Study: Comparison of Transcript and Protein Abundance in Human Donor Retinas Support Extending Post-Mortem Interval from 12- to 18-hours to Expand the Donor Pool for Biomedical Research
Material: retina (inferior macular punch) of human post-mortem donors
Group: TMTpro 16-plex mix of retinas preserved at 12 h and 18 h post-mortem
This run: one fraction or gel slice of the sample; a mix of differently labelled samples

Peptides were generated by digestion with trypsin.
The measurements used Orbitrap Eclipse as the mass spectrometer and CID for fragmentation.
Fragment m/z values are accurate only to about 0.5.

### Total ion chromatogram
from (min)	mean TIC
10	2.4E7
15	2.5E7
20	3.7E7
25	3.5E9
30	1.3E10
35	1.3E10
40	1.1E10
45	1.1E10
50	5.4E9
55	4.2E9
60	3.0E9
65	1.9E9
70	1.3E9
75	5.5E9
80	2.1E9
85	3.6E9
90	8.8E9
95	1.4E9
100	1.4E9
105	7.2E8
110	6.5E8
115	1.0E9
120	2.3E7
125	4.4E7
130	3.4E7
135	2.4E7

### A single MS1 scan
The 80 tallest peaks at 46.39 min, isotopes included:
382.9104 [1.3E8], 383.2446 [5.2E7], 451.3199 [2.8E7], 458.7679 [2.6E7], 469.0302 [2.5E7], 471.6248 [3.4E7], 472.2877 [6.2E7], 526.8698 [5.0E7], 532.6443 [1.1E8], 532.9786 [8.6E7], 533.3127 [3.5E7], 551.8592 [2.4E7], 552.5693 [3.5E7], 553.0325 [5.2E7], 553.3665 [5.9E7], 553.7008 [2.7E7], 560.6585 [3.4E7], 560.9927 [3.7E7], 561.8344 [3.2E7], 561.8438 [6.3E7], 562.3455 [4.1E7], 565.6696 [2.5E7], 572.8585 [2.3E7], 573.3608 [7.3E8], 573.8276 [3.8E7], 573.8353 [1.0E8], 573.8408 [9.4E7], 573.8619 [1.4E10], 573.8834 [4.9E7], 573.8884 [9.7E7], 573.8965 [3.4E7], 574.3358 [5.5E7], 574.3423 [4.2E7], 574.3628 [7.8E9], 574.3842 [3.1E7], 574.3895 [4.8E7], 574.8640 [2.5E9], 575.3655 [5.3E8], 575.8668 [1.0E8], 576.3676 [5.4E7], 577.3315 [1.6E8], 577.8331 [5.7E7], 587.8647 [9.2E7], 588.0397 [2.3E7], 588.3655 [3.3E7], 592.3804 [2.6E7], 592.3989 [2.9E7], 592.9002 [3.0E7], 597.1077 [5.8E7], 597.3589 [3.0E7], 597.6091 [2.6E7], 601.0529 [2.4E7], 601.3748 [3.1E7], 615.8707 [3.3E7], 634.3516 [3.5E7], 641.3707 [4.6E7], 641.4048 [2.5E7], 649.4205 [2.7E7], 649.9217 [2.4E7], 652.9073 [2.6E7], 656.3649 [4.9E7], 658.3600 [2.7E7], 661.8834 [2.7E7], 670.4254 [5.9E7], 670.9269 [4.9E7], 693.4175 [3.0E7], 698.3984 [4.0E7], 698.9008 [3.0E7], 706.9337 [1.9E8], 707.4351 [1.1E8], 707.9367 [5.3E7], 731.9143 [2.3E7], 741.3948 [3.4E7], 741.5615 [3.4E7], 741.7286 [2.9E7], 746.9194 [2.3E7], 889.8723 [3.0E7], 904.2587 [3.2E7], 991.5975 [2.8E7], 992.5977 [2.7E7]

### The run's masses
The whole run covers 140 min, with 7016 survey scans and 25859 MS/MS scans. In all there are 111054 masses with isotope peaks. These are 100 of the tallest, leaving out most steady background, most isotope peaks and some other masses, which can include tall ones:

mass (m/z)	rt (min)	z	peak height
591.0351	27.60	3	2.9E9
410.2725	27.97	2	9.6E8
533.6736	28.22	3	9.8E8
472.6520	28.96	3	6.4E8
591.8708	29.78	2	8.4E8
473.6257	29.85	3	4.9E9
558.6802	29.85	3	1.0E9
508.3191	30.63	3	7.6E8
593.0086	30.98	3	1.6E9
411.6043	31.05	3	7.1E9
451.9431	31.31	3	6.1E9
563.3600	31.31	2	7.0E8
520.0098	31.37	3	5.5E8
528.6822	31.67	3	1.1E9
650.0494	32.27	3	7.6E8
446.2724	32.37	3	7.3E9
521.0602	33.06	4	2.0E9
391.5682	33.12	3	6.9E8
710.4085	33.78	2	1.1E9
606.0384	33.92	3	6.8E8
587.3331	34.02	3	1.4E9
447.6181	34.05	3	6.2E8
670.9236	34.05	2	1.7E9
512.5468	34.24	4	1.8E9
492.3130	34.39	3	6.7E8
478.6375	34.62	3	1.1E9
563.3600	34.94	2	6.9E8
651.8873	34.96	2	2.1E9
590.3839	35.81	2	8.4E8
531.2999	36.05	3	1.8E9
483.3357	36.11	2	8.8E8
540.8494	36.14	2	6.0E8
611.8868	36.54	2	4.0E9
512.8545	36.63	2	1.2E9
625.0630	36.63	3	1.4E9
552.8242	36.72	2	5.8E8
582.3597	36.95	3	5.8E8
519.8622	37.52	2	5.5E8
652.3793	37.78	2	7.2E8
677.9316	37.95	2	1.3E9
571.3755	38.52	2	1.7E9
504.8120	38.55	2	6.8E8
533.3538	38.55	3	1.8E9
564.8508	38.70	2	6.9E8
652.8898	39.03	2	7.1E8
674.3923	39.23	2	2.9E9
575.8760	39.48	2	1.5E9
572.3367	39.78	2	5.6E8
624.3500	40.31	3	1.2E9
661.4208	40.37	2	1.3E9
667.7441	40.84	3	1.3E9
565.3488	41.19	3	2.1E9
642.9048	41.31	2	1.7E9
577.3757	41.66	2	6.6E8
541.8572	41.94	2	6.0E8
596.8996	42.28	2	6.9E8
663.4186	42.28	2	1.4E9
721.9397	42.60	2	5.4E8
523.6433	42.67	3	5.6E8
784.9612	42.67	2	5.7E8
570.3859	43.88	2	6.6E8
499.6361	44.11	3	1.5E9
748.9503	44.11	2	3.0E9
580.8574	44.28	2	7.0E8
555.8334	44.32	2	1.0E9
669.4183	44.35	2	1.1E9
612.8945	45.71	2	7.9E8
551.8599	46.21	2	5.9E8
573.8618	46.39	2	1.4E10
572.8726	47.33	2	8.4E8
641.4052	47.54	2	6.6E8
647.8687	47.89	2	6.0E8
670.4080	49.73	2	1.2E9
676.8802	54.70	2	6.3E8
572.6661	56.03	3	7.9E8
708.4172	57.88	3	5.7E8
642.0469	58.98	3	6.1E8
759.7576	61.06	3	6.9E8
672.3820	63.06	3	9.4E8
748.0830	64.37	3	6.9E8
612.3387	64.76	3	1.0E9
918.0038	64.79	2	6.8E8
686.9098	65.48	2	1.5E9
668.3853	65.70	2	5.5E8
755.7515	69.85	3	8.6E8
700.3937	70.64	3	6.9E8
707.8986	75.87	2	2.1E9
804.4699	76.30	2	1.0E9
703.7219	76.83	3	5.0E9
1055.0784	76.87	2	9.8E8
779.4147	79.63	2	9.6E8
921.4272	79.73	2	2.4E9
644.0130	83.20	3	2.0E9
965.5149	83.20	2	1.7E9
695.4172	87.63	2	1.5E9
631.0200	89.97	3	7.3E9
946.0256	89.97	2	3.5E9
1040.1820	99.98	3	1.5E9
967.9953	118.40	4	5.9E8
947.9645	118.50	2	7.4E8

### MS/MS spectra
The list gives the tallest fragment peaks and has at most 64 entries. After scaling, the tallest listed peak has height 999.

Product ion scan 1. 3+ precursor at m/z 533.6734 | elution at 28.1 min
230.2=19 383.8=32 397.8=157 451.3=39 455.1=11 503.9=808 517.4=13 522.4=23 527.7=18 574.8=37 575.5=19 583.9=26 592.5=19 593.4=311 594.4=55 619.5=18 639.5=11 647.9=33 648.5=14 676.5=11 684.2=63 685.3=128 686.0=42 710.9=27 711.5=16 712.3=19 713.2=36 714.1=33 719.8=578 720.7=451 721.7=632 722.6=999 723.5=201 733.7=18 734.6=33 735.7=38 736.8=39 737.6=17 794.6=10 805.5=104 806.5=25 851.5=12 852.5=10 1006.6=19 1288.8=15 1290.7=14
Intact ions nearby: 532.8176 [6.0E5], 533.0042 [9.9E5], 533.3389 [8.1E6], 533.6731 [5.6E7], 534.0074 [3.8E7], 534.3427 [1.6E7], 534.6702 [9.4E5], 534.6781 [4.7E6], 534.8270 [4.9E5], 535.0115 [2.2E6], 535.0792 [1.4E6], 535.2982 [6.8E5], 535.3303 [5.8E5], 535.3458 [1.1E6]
What it could be: {"[TMTpro]-GK[TMTpro]PDAAK[TMTpro]": 0.95}
Source protein: High mobility group protein B1 (HMGB1, P09429)
Matched peaks:
mz,ion
397.8,b(2)++
451.3,y(1)+
503.9,b(4)++
522.4,y(2)+
574.8,b(6)++
593.4,y(3)+
594.4,y(3)+ isotope
805.5,y(5)+
806.5,y(5)+ isotope
1006.6,b(4)+

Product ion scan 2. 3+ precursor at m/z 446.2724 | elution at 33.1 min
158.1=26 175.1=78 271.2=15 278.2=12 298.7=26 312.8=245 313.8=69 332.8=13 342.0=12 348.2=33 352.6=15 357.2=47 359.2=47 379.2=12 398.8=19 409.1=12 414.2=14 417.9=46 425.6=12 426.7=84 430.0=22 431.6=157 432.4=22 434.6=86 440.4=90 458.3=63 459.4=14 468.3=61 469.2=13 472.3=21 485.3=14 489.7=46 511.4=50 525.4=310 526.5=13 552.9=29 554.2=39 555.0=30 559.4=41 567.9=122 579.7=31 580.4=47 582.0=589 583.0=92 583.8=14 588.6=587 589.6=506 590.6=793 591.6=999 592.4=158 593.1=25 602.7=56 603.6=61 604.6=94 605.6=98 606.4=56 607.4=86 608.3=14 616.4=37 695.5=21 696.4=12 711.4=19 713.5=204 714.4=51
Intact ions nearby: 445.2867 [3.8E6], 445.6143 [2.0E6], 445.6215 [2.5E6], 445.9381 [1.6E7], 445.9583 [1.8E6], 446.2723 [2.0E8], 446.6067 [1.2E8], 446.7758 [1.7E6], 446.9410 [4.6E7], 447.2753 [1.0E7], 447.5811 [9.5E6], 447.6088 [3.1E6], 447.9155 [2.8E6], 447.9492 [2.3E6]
What it could be: {"[TMTpro]-YRPGTVALR": 0.99}
Source protein: Histone H3.3 (H3-3A, P84243) (or a close relative)
Matched peaks:
mz,ion
175.1,y(1)+
312.8,b(2)++
357.2,y(7)++
359.2,y(3)+
431.6,b(5)-H2O++ or b(5)-NH3++
458.3,y(4)+
459.4,y(4)+ isotope
468.3,b(1)+
469.2,b(1)+ isotope
525.4,b(7)++
559.4,y(5)+
582.0,b(8)++
607.4,b(2)-NH3+
608.3,b(2)-NH3+ isotope
616.4,y(6)+
713.5,y(7)+
714.4,y(7)+ isotope

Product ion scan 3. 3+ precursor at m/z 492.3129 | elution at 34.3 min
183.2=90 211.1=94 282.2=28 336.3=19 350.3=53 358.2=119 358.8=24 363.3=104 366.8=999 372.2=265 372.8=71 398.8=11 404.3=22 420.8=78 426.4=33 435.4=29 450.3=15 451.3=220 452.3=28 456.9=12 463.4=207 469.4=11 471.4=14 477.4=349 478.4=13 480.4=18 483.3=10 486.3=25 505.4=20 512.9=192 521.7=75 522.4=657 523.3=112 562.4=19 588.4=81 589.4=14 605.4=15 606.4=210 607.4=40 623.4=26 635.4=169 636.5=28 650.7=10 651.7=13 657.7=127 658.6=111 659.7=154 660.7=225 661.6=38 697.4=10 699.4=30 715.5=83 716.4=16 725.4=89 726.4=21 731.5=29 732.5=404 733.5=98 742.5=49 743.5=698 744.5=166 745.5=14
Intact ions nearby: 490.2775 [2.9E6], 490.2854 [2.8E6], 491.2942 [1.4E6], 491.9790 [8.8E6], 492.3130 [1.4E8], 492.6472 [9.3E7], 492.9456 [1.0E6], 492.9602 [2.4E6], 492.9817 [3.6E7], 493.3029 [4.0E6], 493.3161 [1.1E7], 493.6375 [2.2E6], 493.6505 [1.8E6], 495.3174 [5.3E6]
What it could be: {"[TMTpro]-VTTHPLAK[TMTpro]": 0.99}
Source protein: Parkinson disease protein 7 (PARK7, Q99497)
Matched peaks:
mz,ion
363.3,b(4)-H2O++
366.8,y(4)++
372.2,b(4)++
404.3,b(1)+
420.8,b(5)++
435.4,y(5)++
451.3,y(1)+
452.3,y(1)+ isotope
477.4,b(6)++ or a(2)+
512.9,b(7)++
522.4,y(2)+
523.3,y(2)+ isotope
588.4,b(3)-H2O+
589.4,b(3)-H2O+ isotope
606.4,b(3)+
607.4,b(3)+ isotope
635.4,y(3)+
636.5,y(3)+ isotope
715.5,y(4)-NH3+ or a(4)+
725.4,b(4)-H2O+
726.4,b(4)-H2O+ isotope
732.5,y(4)+
733.5,y(4)+ isotope
743.5,b(4)+
744.5,b(4)+ isotope

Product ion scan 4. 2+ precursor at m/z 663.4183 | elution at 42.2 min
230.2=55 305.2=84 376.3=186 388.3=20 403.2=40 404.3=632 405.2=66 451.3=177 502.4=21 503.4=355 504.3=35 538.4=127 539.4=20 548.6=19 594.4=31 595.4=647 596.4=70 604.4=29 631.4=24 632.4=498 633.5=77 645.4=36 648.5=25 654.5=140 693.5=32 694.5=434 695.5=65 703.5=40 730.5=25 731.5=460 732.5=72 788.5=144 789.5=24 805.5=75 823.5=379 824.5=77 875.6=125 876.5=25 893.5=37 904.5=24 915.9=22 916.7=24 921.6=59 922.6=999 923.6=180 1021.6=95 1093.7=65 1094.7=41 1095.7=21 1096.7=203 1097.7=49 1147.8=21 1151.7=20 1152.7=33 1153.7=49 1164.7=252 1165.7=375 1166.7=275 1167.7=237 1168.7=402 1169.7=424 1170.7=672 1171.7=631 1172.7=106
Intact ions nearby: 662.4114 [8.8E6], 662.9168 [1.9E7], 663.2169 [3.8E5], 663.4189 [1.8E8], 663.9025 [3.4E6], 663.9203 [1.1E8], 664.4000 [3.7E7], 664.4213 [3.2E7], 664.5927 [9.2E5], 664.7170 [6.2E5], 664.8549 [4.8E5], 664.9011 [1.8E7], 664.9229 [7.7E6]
What it could be: {"[TMTpro]-VVEVGSK[TMTpro]": 0.99}
Source protein: Pyruvate kinase PKM (PKM, P14618)
Matched peaks:
mz,ion
376.3,a(1)+
404.3,b(1)+
405.2,b(1)+ isotope
451.3,y(1)+
503.4,b(2)+
504.3,b(2)+ isotope
538.4,y(2)+
539.4,y(2)+ isotope
595.4,y(3)+
596.4,y(3)+ isotope
604.4,a(3)+
632.4,b(3)+
633.5,b(3)+ isotope
654.5,p-H2O++
694.5,y(4)+
695.5,y(4)+ isotope
703.5,a(4)+
731.5,b(4)+
732.5,b(4)+ isotope
788.5,b(5)+
789.5,b(5)+ isotope
805.5,y(5)-H2O+
823.5,y(5)+
824.5,y(5)+ isotope
875.6,b(6)+
876.5,b(6)+ isotope
904.5,y(6)-H2O+
922.6,y(6)+
923.6,y(6)+ isotope

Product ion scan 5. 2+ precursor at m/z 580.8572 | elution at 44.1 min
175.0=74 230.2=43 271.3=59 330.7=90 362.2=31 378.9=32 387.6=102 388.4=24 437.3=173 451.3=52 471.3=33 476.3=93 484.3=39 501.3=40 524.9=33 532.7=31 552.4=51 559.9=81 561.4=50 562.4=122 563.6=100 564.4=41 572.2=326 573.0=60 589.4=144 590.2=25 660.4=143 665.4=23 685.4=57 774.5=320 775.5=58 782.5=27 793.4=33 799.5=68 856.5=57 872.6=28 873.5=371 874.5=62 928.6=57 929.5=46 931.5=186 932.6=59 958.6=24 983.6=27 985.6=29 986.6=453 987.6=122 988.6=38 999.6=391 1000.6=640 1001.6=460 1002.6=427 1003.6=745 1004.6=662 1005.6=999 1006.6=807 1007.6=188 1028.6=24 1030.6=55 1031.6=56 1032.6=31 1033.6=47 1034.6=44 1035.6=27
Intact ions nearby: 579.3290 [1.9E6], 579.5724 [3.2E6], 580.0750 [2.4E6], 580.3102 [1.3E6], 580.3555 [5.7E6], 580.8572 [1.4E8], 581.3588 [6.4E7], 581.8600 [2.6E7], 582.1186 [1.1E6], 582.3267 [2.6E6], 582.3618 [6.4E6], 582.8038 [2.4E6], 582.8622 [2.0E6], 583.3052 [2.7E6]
What it could be: {"[TMTpro]-GNLANVIR": 0.99}
Source protein: ADP/ATP translocase 3 (SLC25A6, P12236) (or a close relative)
Matched peaks:
mz,ion
175.0,y(1)+
271.3,y(2)-NH3+
362.2,b(1)+
476.3,b(2)+
484.3,y(4)-NH3+
501.3,y(4)+
561.4,a(3)+
572.2,p-H2O++
589.4,b(3)+
590.2,b(3)+ isotope
660.4,b(4)+
685.4,y(6)+
774.5,b(5)+
775.5,b(5)+ isotope
782.5,y(7)-NH3+
799.5,y(7)+
856.5,b(6)-NH3+
873.5,b(6)+
874.5,b(6)+ isotope
958.6,a(7)+
986.6,b(7)+
987.6,b(7)+ isotope

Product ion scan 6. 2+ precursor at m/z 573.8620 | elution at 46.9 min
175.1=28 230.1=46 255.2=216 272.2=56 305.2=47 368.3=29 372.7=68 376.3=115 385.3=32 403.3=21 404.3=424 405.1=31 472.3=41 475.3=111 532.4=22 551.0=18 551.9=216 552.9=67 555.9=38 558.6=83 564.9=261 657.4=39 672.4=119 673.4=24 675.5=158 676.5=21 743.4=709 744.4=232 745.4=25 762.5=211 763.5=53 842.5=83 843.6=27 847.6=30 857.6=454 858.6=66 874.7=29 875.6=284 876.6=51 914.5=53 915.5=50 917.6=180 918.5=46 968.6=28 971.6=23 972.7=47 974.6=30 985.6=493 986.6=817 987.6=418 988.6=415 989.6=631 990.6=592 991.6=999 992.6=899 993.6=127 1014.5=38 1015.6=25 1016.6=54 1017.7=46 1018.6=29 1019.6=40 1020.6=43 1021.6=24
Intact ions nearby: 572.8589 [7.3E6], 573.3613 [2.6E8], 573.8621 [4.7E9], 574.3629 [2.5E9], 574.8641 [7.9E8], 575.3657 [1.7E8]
What it could be: {"[TMTpro]-VATVSLPR": 0.99}
Source protein: Trypsin (P00761, Sus scrofa), a common contaminant
Matched peaks:
mz,ion
175.1,y(1)+
255.2,y(2)-NH3+
272.2,y(2)+
368.3,y(3)-NH3+
376.3,a(1)+
385.3,y(3)+
404.3,b(1)+
472.3,y(4)+
475.3,b(2)+
564.9,p-H2O++
657.4,b(4)-H2O+
672.4,y(6)+
673.4,y(6)+ isotope
675.5,b(4)+
676.5,b(4)+ isotope
743.4,y(7)+
762.5,b(5)+
763.5,b(5)+ isotope
847.6,a(6)+
857.6,b(6)-H2O+
858.6,b(6)-H2O+ isotope
875.6,b(6)+
876.6,b(6)+ isotope
972.7,b(7)+

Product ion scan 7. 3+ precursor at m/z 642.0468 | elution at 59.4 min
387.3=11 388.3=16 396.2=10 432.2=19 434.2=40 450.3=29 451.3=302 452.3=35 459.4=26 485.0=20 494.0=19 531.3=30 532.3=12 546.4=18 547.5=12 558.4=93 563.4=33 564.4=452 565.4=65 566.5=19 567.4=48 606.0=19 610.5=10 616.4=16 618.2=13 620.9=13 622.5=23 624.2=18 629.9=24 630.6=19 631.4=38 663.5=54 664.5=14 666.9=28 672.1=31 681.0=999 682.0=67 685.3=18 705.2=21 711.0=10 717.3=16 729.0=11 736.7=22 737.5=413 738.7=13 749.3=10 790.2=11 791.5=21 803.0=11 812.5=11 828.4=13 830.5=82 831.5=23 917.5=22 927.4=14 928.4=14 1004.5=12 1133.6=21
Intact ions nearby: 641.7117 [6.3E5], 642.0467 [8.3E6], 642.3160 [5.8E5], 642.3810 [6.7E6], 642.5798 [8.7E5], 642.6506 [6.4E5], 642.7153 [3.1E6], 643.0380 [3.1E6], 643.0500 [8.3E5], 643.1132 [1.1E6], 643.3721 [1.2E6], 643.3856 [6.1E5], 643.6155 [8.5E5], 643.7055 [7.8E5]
What it could be: {"[TMTpro]-EPISVSSEQVLK[TMTpro]": 0.99}
Source protein: Carbonic anhydrase 2 (CA2, P00918)
Matched peaks:
mz,ion
450.3,b(6)-H2O++
451.3,y(1)+
452.3,y(1)+ isotope
459.4,b(6)++
531.3,b(2)+
532.3,b(2)+ isotope
558.4,b(8)-H2O++
564.4,y(2)+
565.4,y(2)+ isotope
567.4,b(8)++
622.5,b(9)-H2O++
631.4,b(9)++
663.5,y(3)+
664.5,y(3)+ isotope
681.0,b(10)++
737.5,b(11)++
791.5,y(4)+
830.5,b(5)+
831.5,b(5)+ isotope
917.5,b(6)+
1133.6,b(8)+

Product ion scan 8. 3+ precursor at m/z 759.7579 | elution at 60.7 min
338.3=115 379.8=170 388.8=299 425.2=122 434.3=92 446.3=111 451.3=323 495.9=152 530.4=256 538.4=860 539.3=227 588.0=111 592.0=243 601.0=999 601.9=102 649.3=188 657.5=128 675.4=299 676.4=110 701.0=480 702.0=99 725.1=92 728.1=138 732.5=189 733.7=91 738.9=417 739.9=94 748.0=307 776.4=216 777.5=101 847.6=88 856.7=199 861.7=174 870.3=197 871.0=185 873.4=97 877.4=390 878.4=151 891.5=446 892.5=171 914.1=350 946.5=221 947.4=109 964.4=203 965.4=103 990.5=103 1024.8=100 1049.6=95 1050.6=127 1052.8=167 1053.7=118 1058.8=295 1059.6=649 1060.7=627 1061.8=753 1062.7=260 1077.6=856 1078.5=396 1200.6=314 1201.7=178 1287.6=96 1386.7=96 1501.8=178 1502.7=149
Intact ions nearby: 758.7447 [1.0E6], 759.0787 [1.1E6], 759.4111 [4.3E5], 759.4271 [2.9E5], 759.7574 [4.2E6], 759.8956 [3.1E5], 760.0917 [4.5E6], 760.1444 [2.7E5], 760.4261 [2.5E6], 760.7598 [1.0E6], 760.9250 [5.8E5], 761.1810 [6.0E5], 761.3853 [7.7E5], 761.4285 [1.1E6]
What it could be: {"[TMTpro]-ETNLDSLPLVDTHSK[TMTpro]": 0.99}
Source protein: Vimentin (VIM, P08670)
Matched peaks:
mz,ion
338.3,y(3)++
388.8,y(4)++
434.3,b(1)+ or y(1)-NH3+
446.3,y(5)++
451.3,y(1)+
495.9,y(6)++
530.4,b(7)-H2O++
538.4,y(2)+
588.0,b(8)++
601.0,y(8)++
649.3,b(3)+
657.5,y(9)++
675.4,y(3)+
676.4,y(3)+ isotope
701.0,y(10)++
776.4,y(4)+
777.5,y(4)+ isotope
870.3,b(13)++
873.4,y(5)-H2O+
877.4,b(5)+
878.4,b(5)+ isotope
891.5,y(5)+
892.5,y(5)+ isotope
914.1,b(14)++
946.5,b(6)-H2O+
964.4,b(6)+
965.4,b(6)+ isotope
990.5,y(6)+
1077.6,b(7)+
1078.5,b(7)+ isotope
1200.6,y(8)+
1201.7,y(8)+ isotope
1287.6,b(9)+
1386.7,b(10)+
1501.8,b(11)+
1502.7,b(11)+ isotope

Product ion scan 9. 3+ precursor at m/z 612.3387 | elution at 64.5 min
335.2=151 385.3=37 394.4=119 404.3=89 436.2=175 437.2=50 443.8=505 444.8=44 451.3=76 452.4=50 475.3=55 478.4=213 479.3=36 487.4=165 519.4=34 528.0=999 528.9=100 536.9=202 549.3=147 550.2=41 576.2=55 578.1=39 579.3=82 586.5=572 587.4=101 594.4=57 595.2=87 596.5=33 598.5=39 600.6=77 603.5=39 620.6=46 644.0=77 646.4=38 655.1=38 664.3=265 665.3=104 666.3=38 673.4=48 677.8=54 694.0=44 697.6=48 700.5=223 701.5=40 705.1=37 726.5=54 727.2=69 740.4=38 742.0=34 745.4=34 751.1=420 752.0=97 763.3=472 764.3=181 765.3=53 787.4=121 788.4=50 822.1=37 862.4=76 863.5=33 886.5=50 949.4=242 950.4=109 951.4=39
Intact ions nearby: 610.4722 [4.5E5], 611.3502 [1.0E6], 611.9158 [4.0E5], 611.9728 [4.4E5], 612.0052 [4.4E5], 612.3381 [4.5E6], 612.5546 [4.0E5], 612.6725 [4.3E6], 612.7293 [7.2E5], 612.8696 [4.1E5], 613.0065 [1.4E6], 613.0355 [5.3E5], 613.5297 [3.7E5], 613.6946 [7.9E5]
What it could be: {"[TMTpro]-VPTANVSVVDLTC[Carbamidomethyl]R": 0.99}
Source protein: Glyceraldehyde-3-phosphate dehydrogenase (GAPDH, P04406)
Matched peaks:
mz,ion
335.2,y(2)+
394.4,b(5)++
404.3,b(1)+
436.2,y(3)+
437.2,y(3)+ isotope
443.8,b(6)++
475.3,y(8)++
478.4,b(7)-H2O++
487.4,b(7)++
528.0,b(8)-H2O++
536.9,b(8)++
549.3,y(4)+
550.2,y(4)+ isotope
586.5,b(9)++
664.3,y(5)+
665.3,y(5)+ isotope
673.4,b(4)+
700.5,b(11)++
745.4,y(6)-H2O+
751.1,b(12)++
763.3,y(6)+
764.3,y(6)+ isotope
787.4,b(5)+
788.4,b(5)+ isotope
862.4,y(7)+
863.5,y(7)+ isotope
886.5,b(6)+
949.4,y(8)+
950.4,y(8)+ isotope

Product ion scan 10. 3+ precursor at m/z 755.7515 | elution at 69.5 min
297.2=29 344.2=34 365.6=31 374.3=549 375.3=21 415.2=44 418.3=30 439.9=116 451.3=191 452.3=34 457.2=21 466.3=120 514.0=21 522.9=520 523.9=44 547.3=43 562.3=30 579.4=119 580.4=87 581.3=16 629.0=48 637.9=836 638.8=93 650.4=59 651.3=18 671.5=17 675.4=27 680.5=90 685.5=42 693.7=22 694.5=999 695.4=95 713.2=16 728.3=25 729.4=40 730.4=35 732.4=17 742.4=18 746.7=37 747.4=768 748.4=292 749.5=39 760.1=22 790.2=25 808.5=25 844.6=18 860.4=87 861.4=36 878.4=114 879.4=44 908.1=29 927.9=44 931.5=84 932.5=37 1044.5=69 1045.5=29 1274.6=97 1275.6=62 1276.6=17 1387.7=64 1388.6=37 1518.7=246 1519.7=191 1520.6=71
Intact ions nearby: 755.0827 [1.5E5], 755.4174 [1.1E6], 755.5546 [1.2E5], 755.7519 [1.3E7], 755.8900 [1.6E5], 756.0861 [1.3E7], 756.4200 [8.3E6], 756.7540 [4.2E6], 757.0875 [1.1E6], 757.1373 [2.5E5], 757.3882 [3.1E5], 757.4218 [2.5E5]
What it could be: {"[TMTpro]-LEQGQAIDDLMPAQK[TMTpro]": 0.99}
Source protein: Creatine kinase B-type (CKB, P12277)
Matched peaks:
mz,ion
374.3,y(4)++
418.3,b(1)+
439.9,y(5)++
451.3,y(1)+
452.3,y(1)+ isotope
466.3,b(6)++
522.9,b(7)++
547.3,b(2)+
562.3,y(2)-NH3+
579.4,y(2)+
637.9,b(9)++
650.4,y(3)+
651.3,y(3)+ isotope
675.4,b(3)+
694.5,b(10)++
729.4,y(4)-H2O+
732.4,b(4)+
747.4,y(4)+
748.4,y(4)+ isotope
760.1,b(11)++
808.5,b(12)++
860.4,b(5)+ or y(5)-H2O+
878.4,y(5)+
879.4,y(5)+ isotope
908.1,b(14)++
931.5,b(6)+
932.5,b(6)+ isotope
1044.5,b(7)+
1045.5,b(7)+ isotope
1274.6,b(9)+
1275.6,b(9)+ isotope
1387.7,b(10)+
1518.7,b(11)+
1519.7,b(11)+ isotope

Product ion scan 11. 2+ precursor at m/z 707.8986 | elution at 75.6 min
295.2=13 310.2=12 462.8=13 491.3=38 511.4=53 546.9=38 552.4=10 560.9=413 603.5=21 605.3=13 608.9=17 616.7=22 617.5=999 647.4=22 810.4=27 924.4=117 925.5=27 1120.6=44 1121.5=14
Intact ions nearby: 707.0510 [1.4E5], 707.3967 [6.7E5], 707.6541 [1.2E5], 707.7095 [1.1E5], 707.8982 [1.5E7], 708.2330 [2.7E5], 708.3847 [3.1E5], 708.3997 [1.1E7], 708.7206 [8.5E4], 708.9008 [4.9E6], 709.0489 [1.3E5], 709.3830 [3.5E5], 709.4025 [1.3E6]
What it could be: {"[TMTpro]-SAAIYNPVIY": 0.90}
Source protein: Rhodopsin (RHO, P08100)
Matched peaks:
mz,ion
295.2,y(2)+
491.3,y(4)+
605.3,y(5)+
647.4,b(4)+
810.4,b(5)+
924.4,b(6)+
925.5,b(6)+ isotope
1120.6,b(8)+
1121.5,b(8)+ isotope

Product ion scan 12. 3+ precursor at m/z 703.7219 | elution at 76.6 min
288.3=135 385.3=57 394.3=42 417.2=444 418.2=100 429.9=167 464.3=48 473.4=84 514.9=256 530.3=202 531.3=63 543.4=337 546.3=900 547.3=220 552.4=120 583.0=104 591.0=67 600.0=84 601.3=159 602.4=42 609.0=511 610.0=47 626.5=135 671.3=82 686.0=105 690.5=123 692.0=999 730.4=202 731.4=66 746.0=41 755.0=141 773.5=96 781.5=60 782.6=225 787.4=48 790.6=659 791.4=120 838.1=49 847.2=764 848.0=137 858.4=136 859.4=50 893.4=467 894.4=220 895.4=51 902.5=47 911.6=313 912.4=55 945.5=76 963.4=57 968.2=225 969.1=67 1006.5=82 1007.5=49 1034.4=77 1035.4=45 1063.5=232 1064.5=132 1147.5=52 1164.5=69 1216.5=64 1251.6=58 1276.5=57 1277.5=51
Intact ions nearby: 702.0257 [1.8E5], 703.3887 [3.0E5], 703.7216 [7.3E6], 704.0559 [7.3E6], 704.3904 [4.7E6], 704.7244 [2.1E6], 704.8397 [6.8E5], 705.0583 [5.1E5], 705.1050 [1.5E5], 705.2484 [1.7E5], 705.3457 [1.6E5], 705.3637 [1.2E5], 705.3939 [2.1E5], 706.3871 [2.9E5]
What it could be: {"[TMTpro]-AAVPSGASTGIYEALELR": 0.99}
Source protein: Alpha-enolase (ENO1, P06733) (or a close relative)
Matched peaks:
mz,ion
288.3,y(2)+
417.2,y(3)+
418.2,y(3)+ isotope
429.9,b(7)++
473.4,b(8)++
514.9,b(9)-H2O++
530.3,y(4)+
531.3,y(4)+ isotope
543.4,b(10)-H2O++
546.3,b(3)+
547.3,b(3)+ isotope
552.4,b(10)++
583.0,y(10)++
600.0,b(11)-H2O++
601.3,y(5)+
602.4,y(5)+ isotope
609.0,b(11)++
626.5,y(11)++
690.5,y(13)++ or b(12)++
730.4,y(6)+ or b(5)+
746.0,b(13)-H2O++
755.0,b(13)++
773.5,y(15)-H2O++
781.5,b(14)-H2O++
782.6,y(15)++
787.4,b(6)+
790.6,b(14)++
838.1,b(15)-H2O++
847.2,b(15)++
858.4,b(7)+
859.4,b(7)+ isotope
893.4,y(7)+
894.4,y(7)+ isotope
902.5,b(16)-H2O++
911.6,b(16)++
945.5,b(8)+
968.2,b(17)++
1006.5,y(8)+
1007.5,y(8)+ isotope
1063.5,y(9)+
1064.5,y(9)+ isotope
1164.5,y(10)+
1216.5,b(11)+
1251.6,y(11)+

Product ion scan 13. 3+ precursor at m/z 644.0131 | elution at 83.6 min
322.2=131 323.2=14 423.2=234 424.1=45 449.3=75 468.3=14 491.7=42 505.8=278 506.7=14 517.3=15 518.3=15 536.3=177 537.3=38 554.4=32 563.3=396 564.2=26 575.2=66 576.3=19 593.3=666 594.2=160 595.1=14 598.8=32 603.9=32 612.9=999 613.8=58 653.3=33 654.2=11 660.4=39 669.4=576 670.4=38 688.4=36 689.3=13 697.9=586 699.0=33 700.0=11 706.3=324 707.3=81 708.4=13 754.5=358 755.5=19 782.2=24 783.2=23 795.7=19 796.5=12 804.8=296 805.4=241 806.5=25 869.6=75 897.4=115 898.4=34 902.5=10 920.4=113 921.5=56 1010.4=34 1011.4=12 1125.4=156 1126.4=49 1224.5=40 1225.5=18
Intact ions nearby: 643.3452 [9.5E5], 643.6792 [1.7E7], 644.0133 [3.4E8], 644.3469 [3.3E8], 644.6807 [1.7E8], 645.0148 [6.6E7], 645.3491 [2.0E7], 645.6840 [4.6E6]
What it could be: {"[TMTpro]-YGQEDIDVIGLTFR": 0.99}
Source protein: S-arrestin (SAG, P10523)
Matched peaks:
mz,ion
322.2,y(2)+
423.2,y(3)+
424.1,y(3)+ isotope
505.8,b(6)++
536.3,y(4)+
537.3,y(4)+ isotope
554.4,b(7)-H2O++
563.3,b(7)++
593.3,y(5)+
594.2,y(5)+ isotope
603.9,b(8)-H2O++
612.9,b(8)++
653.3,b(3)+
654.2,b(3)+ isotope
660.4,b(9)-H2O++
669.4,b(9)++
688.4,y(6)-H2O+
689.3,y(6)-H2O+ isotope
697.9,b(10)++
706.3,y(6)+
707.3,y(6)+ isotope
754.5,b(11)++
782.2,b(4)+
804.8,b(12)++
805.4,y(7)+
806.5,y(7)+ isotope
897.4,b(5)+
898.4,b(5)+ isotope
920.4,y(8)+
921.5,y(8)+ isotope
1010.4,b(6)+
1011.4,b(6)+ isotope
1125.4,b(7)+
1126.4,b(7)+ isotope
1224.5,b(8)+
1225.5,b(8)+ isotope

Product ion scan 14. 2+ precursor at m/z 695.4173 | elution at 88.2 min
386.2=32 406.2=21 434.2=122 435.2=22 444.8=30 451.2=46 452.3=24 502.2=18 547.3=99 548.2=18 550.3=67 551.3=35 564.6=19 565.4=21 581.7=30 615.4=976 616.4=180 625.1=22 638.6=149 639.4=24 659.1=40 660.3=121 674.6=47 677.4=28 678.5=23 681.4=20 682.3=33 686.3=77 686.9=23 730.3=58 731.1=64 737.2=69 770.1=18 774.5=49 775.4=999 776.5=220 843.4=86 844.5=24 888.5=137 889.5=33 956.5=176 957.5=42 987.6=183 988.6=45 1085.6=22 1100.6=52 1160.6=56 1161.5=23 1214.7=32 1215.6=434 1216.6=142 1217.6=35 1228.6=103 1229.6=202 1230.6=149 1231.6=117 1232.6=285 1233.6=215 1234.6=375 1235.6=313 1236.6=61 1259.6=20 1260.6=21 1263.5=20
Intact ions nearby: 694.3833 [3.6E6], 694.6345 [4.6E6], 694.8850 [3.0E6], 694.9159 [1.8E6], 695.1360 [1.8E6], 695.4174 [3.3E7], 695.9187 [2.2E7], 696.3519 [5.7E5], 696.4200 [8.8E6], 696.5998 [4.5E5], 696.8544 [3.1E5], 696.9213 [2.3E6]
What it could be: {"[TMTpro]-EIIDLVLDR": 0.99}
Source protein: Tubulin alpha-1A chain (TUBA1A, Q71U36) (or a close relative)
Matched peaks:
mz,ion
386.2,y(3)-NH3+
406.2,a(1)+
434.2,b(1)+
435.2,b(1)+ isotope
502.2,y(4)+
547.3,b(2)+
548.2,b(2)+ isotope
615.4,y(5)+
616.4,y(5)+ isotope
660.3,b(3)+
730.3,y(6)+
775.4,b(4)+
776.5,b(4)+ isotope
843.4,y(7)+
844.5,y(7)+ isotope
888.5,b(5)+
889.5,b(5)+ isotope
956.5,y(8)+
957.5,y(8)+ isotope
987.6,b(6)+
988.6,b(6)+ isotope
1100.6,b(7)+
1215.6,b(8)+
1216.6,b(8)+ isotope

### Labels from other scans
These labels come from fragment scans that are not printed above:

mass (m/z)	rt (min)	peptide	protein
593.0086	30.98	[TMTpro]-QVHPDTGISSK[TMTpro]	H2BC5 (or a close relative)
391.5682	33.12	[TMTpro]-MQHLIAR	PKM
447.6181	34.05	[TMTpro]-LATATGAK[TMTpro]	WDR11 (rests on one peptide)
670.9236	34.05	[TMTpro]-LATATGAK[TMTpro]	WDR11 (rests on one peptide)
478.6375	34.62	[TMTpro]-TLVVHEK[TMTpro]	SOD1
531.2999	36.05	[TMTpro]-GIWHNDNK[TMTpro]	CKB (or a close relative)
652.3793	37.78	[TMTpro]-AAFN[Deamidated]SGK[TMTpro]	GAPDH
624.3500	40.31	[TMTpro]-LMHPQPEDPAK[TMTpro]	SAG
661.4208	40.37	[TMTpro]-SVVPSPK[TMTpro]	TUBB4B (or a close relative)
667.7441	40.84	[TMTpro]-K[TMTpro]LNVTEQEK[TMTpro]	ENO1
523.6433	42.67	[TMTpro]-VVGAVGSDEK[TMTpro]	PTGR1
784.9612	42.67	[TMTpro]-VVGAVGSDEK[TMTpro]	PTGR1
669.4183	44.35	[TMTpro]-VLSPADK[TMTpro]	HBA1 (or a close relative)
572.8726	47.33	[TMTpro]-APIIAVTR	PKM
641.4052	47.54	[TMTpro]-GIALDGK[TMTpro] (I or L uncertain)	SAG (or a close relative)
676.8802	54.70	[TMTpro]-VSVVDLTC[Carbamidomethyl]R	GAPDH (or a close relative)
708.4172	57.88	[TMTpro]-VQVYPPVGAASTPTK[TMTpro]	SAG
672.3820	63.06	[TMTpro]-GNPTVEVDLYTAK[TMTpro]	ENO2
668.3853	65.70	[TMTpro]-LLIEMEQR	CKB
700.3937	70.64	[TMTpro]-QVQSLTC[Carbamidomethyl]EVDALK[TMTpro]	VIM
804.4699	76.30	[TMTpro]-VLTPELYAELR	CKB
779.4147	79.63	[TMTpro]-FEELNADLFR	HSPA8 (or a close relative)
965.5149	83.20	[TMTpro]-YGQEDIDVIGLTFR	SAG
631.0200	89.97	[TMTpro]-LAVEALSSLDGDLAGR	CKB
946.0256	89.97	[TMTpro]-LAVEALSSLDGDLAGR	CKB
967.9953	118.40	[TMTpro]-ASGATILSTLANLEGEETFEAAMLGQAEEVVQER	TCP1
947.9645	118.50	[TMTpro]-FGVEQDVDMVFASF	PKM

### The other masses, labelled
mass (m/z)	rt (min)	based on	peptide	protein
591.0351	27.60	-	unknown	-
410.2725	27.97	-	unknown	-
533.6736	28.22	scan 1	[TMTpro]-GK[TMTpro]PDAAK[TMTpro]	HMGB1
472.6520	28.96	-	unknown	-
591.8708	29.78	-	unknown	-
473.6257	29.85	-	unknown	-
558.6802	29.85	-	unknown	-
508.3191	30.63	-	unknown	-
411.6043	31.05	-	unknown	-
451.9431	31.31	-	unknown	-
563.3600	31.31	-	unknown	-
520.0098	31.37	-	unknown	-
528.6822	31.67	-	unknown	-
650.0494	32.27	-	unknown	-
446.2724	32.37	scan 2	[TMTpro]-YRPGTVALR	H3-3A (or a close relative)
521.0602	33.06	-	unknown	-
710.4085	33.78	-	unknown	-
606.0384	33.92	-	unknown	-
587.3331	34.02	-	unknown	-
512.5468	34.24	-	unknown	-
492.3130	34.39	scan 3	[TMTpro]-VTTHPLAK[TMTpro]	PARK7
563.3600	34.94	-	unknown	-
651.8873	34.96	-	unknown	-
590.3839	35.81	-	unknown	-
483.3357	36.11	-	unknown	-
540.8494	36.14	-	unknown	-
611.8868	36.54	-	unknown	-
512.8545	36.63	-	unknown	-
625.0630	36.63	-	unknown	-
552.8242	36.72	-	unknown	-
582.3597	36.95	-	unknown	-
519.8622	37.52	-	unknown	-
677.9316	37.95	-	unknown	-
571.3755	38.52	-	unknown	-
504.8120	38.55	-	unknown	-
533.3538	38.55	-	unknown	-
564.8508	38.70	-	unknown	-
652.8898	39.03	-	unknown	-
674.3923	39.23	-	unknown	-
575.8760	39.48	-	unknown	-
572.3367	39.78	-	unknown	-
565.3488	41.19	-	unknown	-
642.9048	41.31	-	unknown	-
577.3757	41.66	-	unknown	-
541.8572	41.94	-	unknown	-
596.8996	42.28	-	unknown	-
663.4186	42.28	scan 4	[TMTpro]-VVEVGSK[TMTpro]	PKM
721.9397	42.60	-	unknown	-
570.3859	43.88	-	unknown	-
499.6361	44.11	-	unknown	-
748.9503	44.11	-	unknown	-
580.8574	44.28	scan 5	[TMTpro]-GNLANVIR	SLC25A6 (or a close relative)
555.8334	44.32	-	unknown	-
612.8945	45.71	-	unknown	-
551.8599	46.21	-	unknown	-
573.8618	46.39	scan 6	[TMTpro]-VATVSLPR	Trypsin (P00761) of Sus scrofa, a contaminant
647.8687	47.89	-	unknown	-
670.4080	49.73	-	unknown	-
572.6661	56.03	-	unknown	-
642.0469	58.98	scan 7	[TMTpro]-EPISVSSEQVLK[TMTpro]	CA2
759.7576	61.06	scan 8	[TMTpro]-ETNLDSLPLVDTHSK[TMTpro]	VIM
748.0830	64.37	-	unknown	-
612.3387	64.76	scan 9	[TMTpro]-VPTANVSVVDLTC[Carbamidomethyl]R	GAPDH
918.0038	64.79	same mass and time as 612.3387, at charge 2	[TMTpro]-VPTANVSVVDLTC[Carbamidomethyl]R	GAPDH
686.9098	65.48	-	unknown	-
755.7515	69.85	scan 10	[TMTpro]-LEQGQAIDDLMPAQK[TMTpro]	CKB
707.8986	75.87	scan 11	[TMTpro]-SAAIYNPVIY	RHO
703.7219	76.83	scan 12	[TMTpro]-AAVPSGASTGIYEALELR	ENO1 (or a close relative)
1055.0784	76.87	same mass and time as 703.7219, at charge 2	[TMTpro]-AAVPSGASTGIYEALELR	ENO1 (or a close relative)
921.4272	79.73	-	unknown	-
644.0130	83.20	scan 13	[TMTpro]-YGQEDIDVIGLTFR	SAG
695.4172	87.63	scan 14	[TMTpro]-EIIDLVLDR	TUBA1A (or a close relative)
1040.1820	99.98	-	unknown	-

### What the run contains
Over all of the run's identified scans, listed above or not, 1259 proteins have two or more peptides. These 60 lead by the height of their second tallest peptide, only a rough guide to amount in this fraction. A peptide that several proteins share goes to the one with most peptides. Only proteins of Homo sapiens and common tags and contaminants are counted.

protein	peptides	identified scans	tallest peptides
Creatine kinase B-type (CKB, P12277)	19	95	7.3E9 1.8E9 1.0E9
Tubulin alpha-1A chain (TUBA1A, Q71U36) (or a close relative)	30	90	1.5E9 1.5E9 4.3E8
Alpha-enolase (ENO1, P06733)	20	97	5.0E9 1.3E9 3.1E8
S-arrestin (SAG, P10523)	26	98	2.0E9 1.2E9 6.6E8
Histone H2AX (H2AX, P16104)	7	13	2.2E9 1.0E9 5.6E7
Glyceraldehyde-3-phosphate dehydrogenase (GAPDH, P04406)	26	41	1.0E9 8.8E8 7.2E8
Pyruvate kinase PKM (PKM, P14618)	31	117	1.4E9 8.4E8 7.4E8
Vimentin (VIM, P08670)	22	50	6.9E8 6.9E8 3.6E8
Tubulin beta-4B chain (TUBB4B, P68371)	22	42	1.3E9 4.9E8 3.0E8
Recoverin (RCVRN, P35243)	8	11	4.7E8 4.3E8 1.3E8
Retinol-binding protein 3 (RBP3, P10745)	27	35	4.7E8 4.1E8 3.2E8
Albumin (ALB, P02768)	27	31	4.4E8 4.0E8 3.4E8
Histone H3.3 (H3-3A, P84243)	6	9	7.3E9 3.9E8 2.2E8
Phosphoglycerate kinase 1 (PGK1, P00558)	17	23	3.0E8 2.9E8 1.8E8
Dihydropyrimidinase-related protein 3 (DPYSL3, Q14195)	14	58	5.4E8 2.7E8 6.6E7
Actin, cytoplasmic 2 (ACTG1, P63261) (or a close relative)	19	33	5.1E8 2.7E8 1.1E8
Retinaldehyde-binding protein 1 (RLBP1, P12271)	12	20	3.4E8 2.7E8 1.5E8
High mobility group protein B1 (HMGB1, P09429)	9	9	9.8E8 2.7E8 1.5E8
Parkinson disease protein 7 (PARK7, Q99497)	8	8	6.7E8 2.7E8 7.3E7
Aspartate aminotransferase, mitochondrial (GOT2, P00505)	16	18	2.7E8 2.6E8 7.5E7
Heat shock cognate 71 kDa protein (HSPA8, P11142)	20	29	9.6E8 2.5E8 2.5E8
Hemoglobin subunit beta (HBB, P68871)	6	7	3.8E8 2.3E8 8.9E7
Triosephosphate isomerase (TPI1, P60174)	12	15	4.6E8 2.1E8 1.6E8
Fructose-bisphosphate aldolase A (ALDOA, P04075)	11	14	2.3E8 2.1E8 1.9E8
Annexin A5 (ANXA5, P08758)	8	8	2.3E8 2.0E8 7.5E7
Histone H4 (H4C1, P62805)	7	11	1.9E9 1.9E8 5.7E7
Ubiquitin-ribosomal protein eL40 fusion protein (UBA52, P62987) (or a close relative)	4	8	8.2E8 1.8E8 6.4E6
Superoxide dismutase [Cu-Zn] (SOD1, P00441)	4	4	1.1E9 1.8E8 1.4E6
Peroxiredoxin-1 (PRDX1, Q06830)	7	10	4.0E8 1.7E8 1.2E8
Heat shock protein HSP 90-alpha (HSP90AA1, P07900)	19	48	1.8E8 1.6E8 8.7E7
Trypsin (P00761, Sus scrofa), a common contaminant	3	6	1.4E10 1.6E8 1.6E6
Elongation factor 1-alpha 1 (EEF1A1, P68104) (or a close relative)	12	13	2.3E8 1.5E8 6.4E7
Malate dehydrogenase, mitochondrial (MDH2, P40926)	7	7	1.5E8 1.5E8 1.2E8
Microtubule-associated protein 1B (MAP1B, P46821)	36	39	1.9E8 1.4E8 8.7E7
Transketolase (TKT, P29401)	14	17	1.4E8 1.4E8 1.1E8
Rhodopsin (RHO, P08100)	5	14	2.1E9 1.4E8 1.7E7
Histone H1.2 (H1-2, P16403)	9	10	3.3E8 1.4E8 1.1E8
Histone H2B type 1-D (H2BC5, P58876)	7	9	1.6E9 1.4E8 1.7E7
ADP/ATP translocase 3 (SLC25A6, P12236) (or a close relative)	6	7	7.0E8 1.4E8 1.1E8
Non-selective voltage-gated ion channel VDAC1 (VDAC1, P21796)	13	56	2.3E8 1.3E8 6.8E7
Sodium/potassium-transporting ATPase subunit alpha-3 (ATP1A3, P13637)	27	47	1.8E8 1.3E8 1.3E8
ATP synthase F(1) complex subunit alpha, mitochondrial (ATP5F1A, P25705)	17	34	1.7E8 1.3E8 1.2E8
14-3-3 protein zeta/delta (YWHAZ, P63104)	8	11	1.9E8 1.3E8 6.4E7
L-lactate dehydrogenase A chain (LDHA, P00338)	8	11	1.5E8 1.3E8 2.2E7
Heterogeneous nuclear ribonucleoprotein U (HNRNPU, Q00839)	17	31	4.8E8 1.2E8 9.1E7
Cellular retinoic acid-binding protein 1 (CRABP1, P29762)	9	26	1.3E8 1.2E8 1.1E8
Fructose-bisphosphate aldolase C (ALDOC, P09972)	13	19	2.0E8 1.2E8 7.2E7
Dihydropyrimidinase-related protein 1 (CRMP1, Q14194)	7	19	1.7E8 1.2E8 7.0E7
Solute carrier family 25 member 3 (SLC25A3, Q00325)	5	9	1.5E8 1.2E8 2.5E7
Transcriptional activator protein Pur-alpha (PURA, Q00577)	5	5	1.3E8 1.1E8 4.1E7
Glucose-6-phosphate isomerase (GPI, P06744)	10	13	1.5E8 1.0E8 8.5E7
Phosphatidylethanolamine-binding protein 1 (PEBP1, P30086)	5	11	1.3E8 1.0E8 6.2E7
14-3-3 protein beta/alpha (YWHAB, P31946)	6	9	1.1E8 1.0E8 3.8E7
Transaldolase (TALDO1, P37837)	4	5	1.9E8 9.5E7 6.9E7
Microtubule-associated protein 2 (MAP2, P11137)	14	14	1.6E8 9.4E7 8.3E7
V-type proton ATPase catalytic subunit A (ATP6V1A, P38606)	8	13	9.8E7 9.4E7 3.1E7
High mobility group protein B2 (HMGB2, P26583)	6	6	1.0E8 9.4E7 2.5E7
Non-selective voltage-gated ion channel VDAC2 (VDAC2, P45880)	9	11	2.2E8 9.1E7 6.1E7
Microtubule-associated protein 4 (MAP4, P27816)	28	28	1.7E8 9.0E7 6.5E7
Peroxiredoxin-2 (PRDX2, P32119)	4	5	9.3E7 8.7E7 2.3E7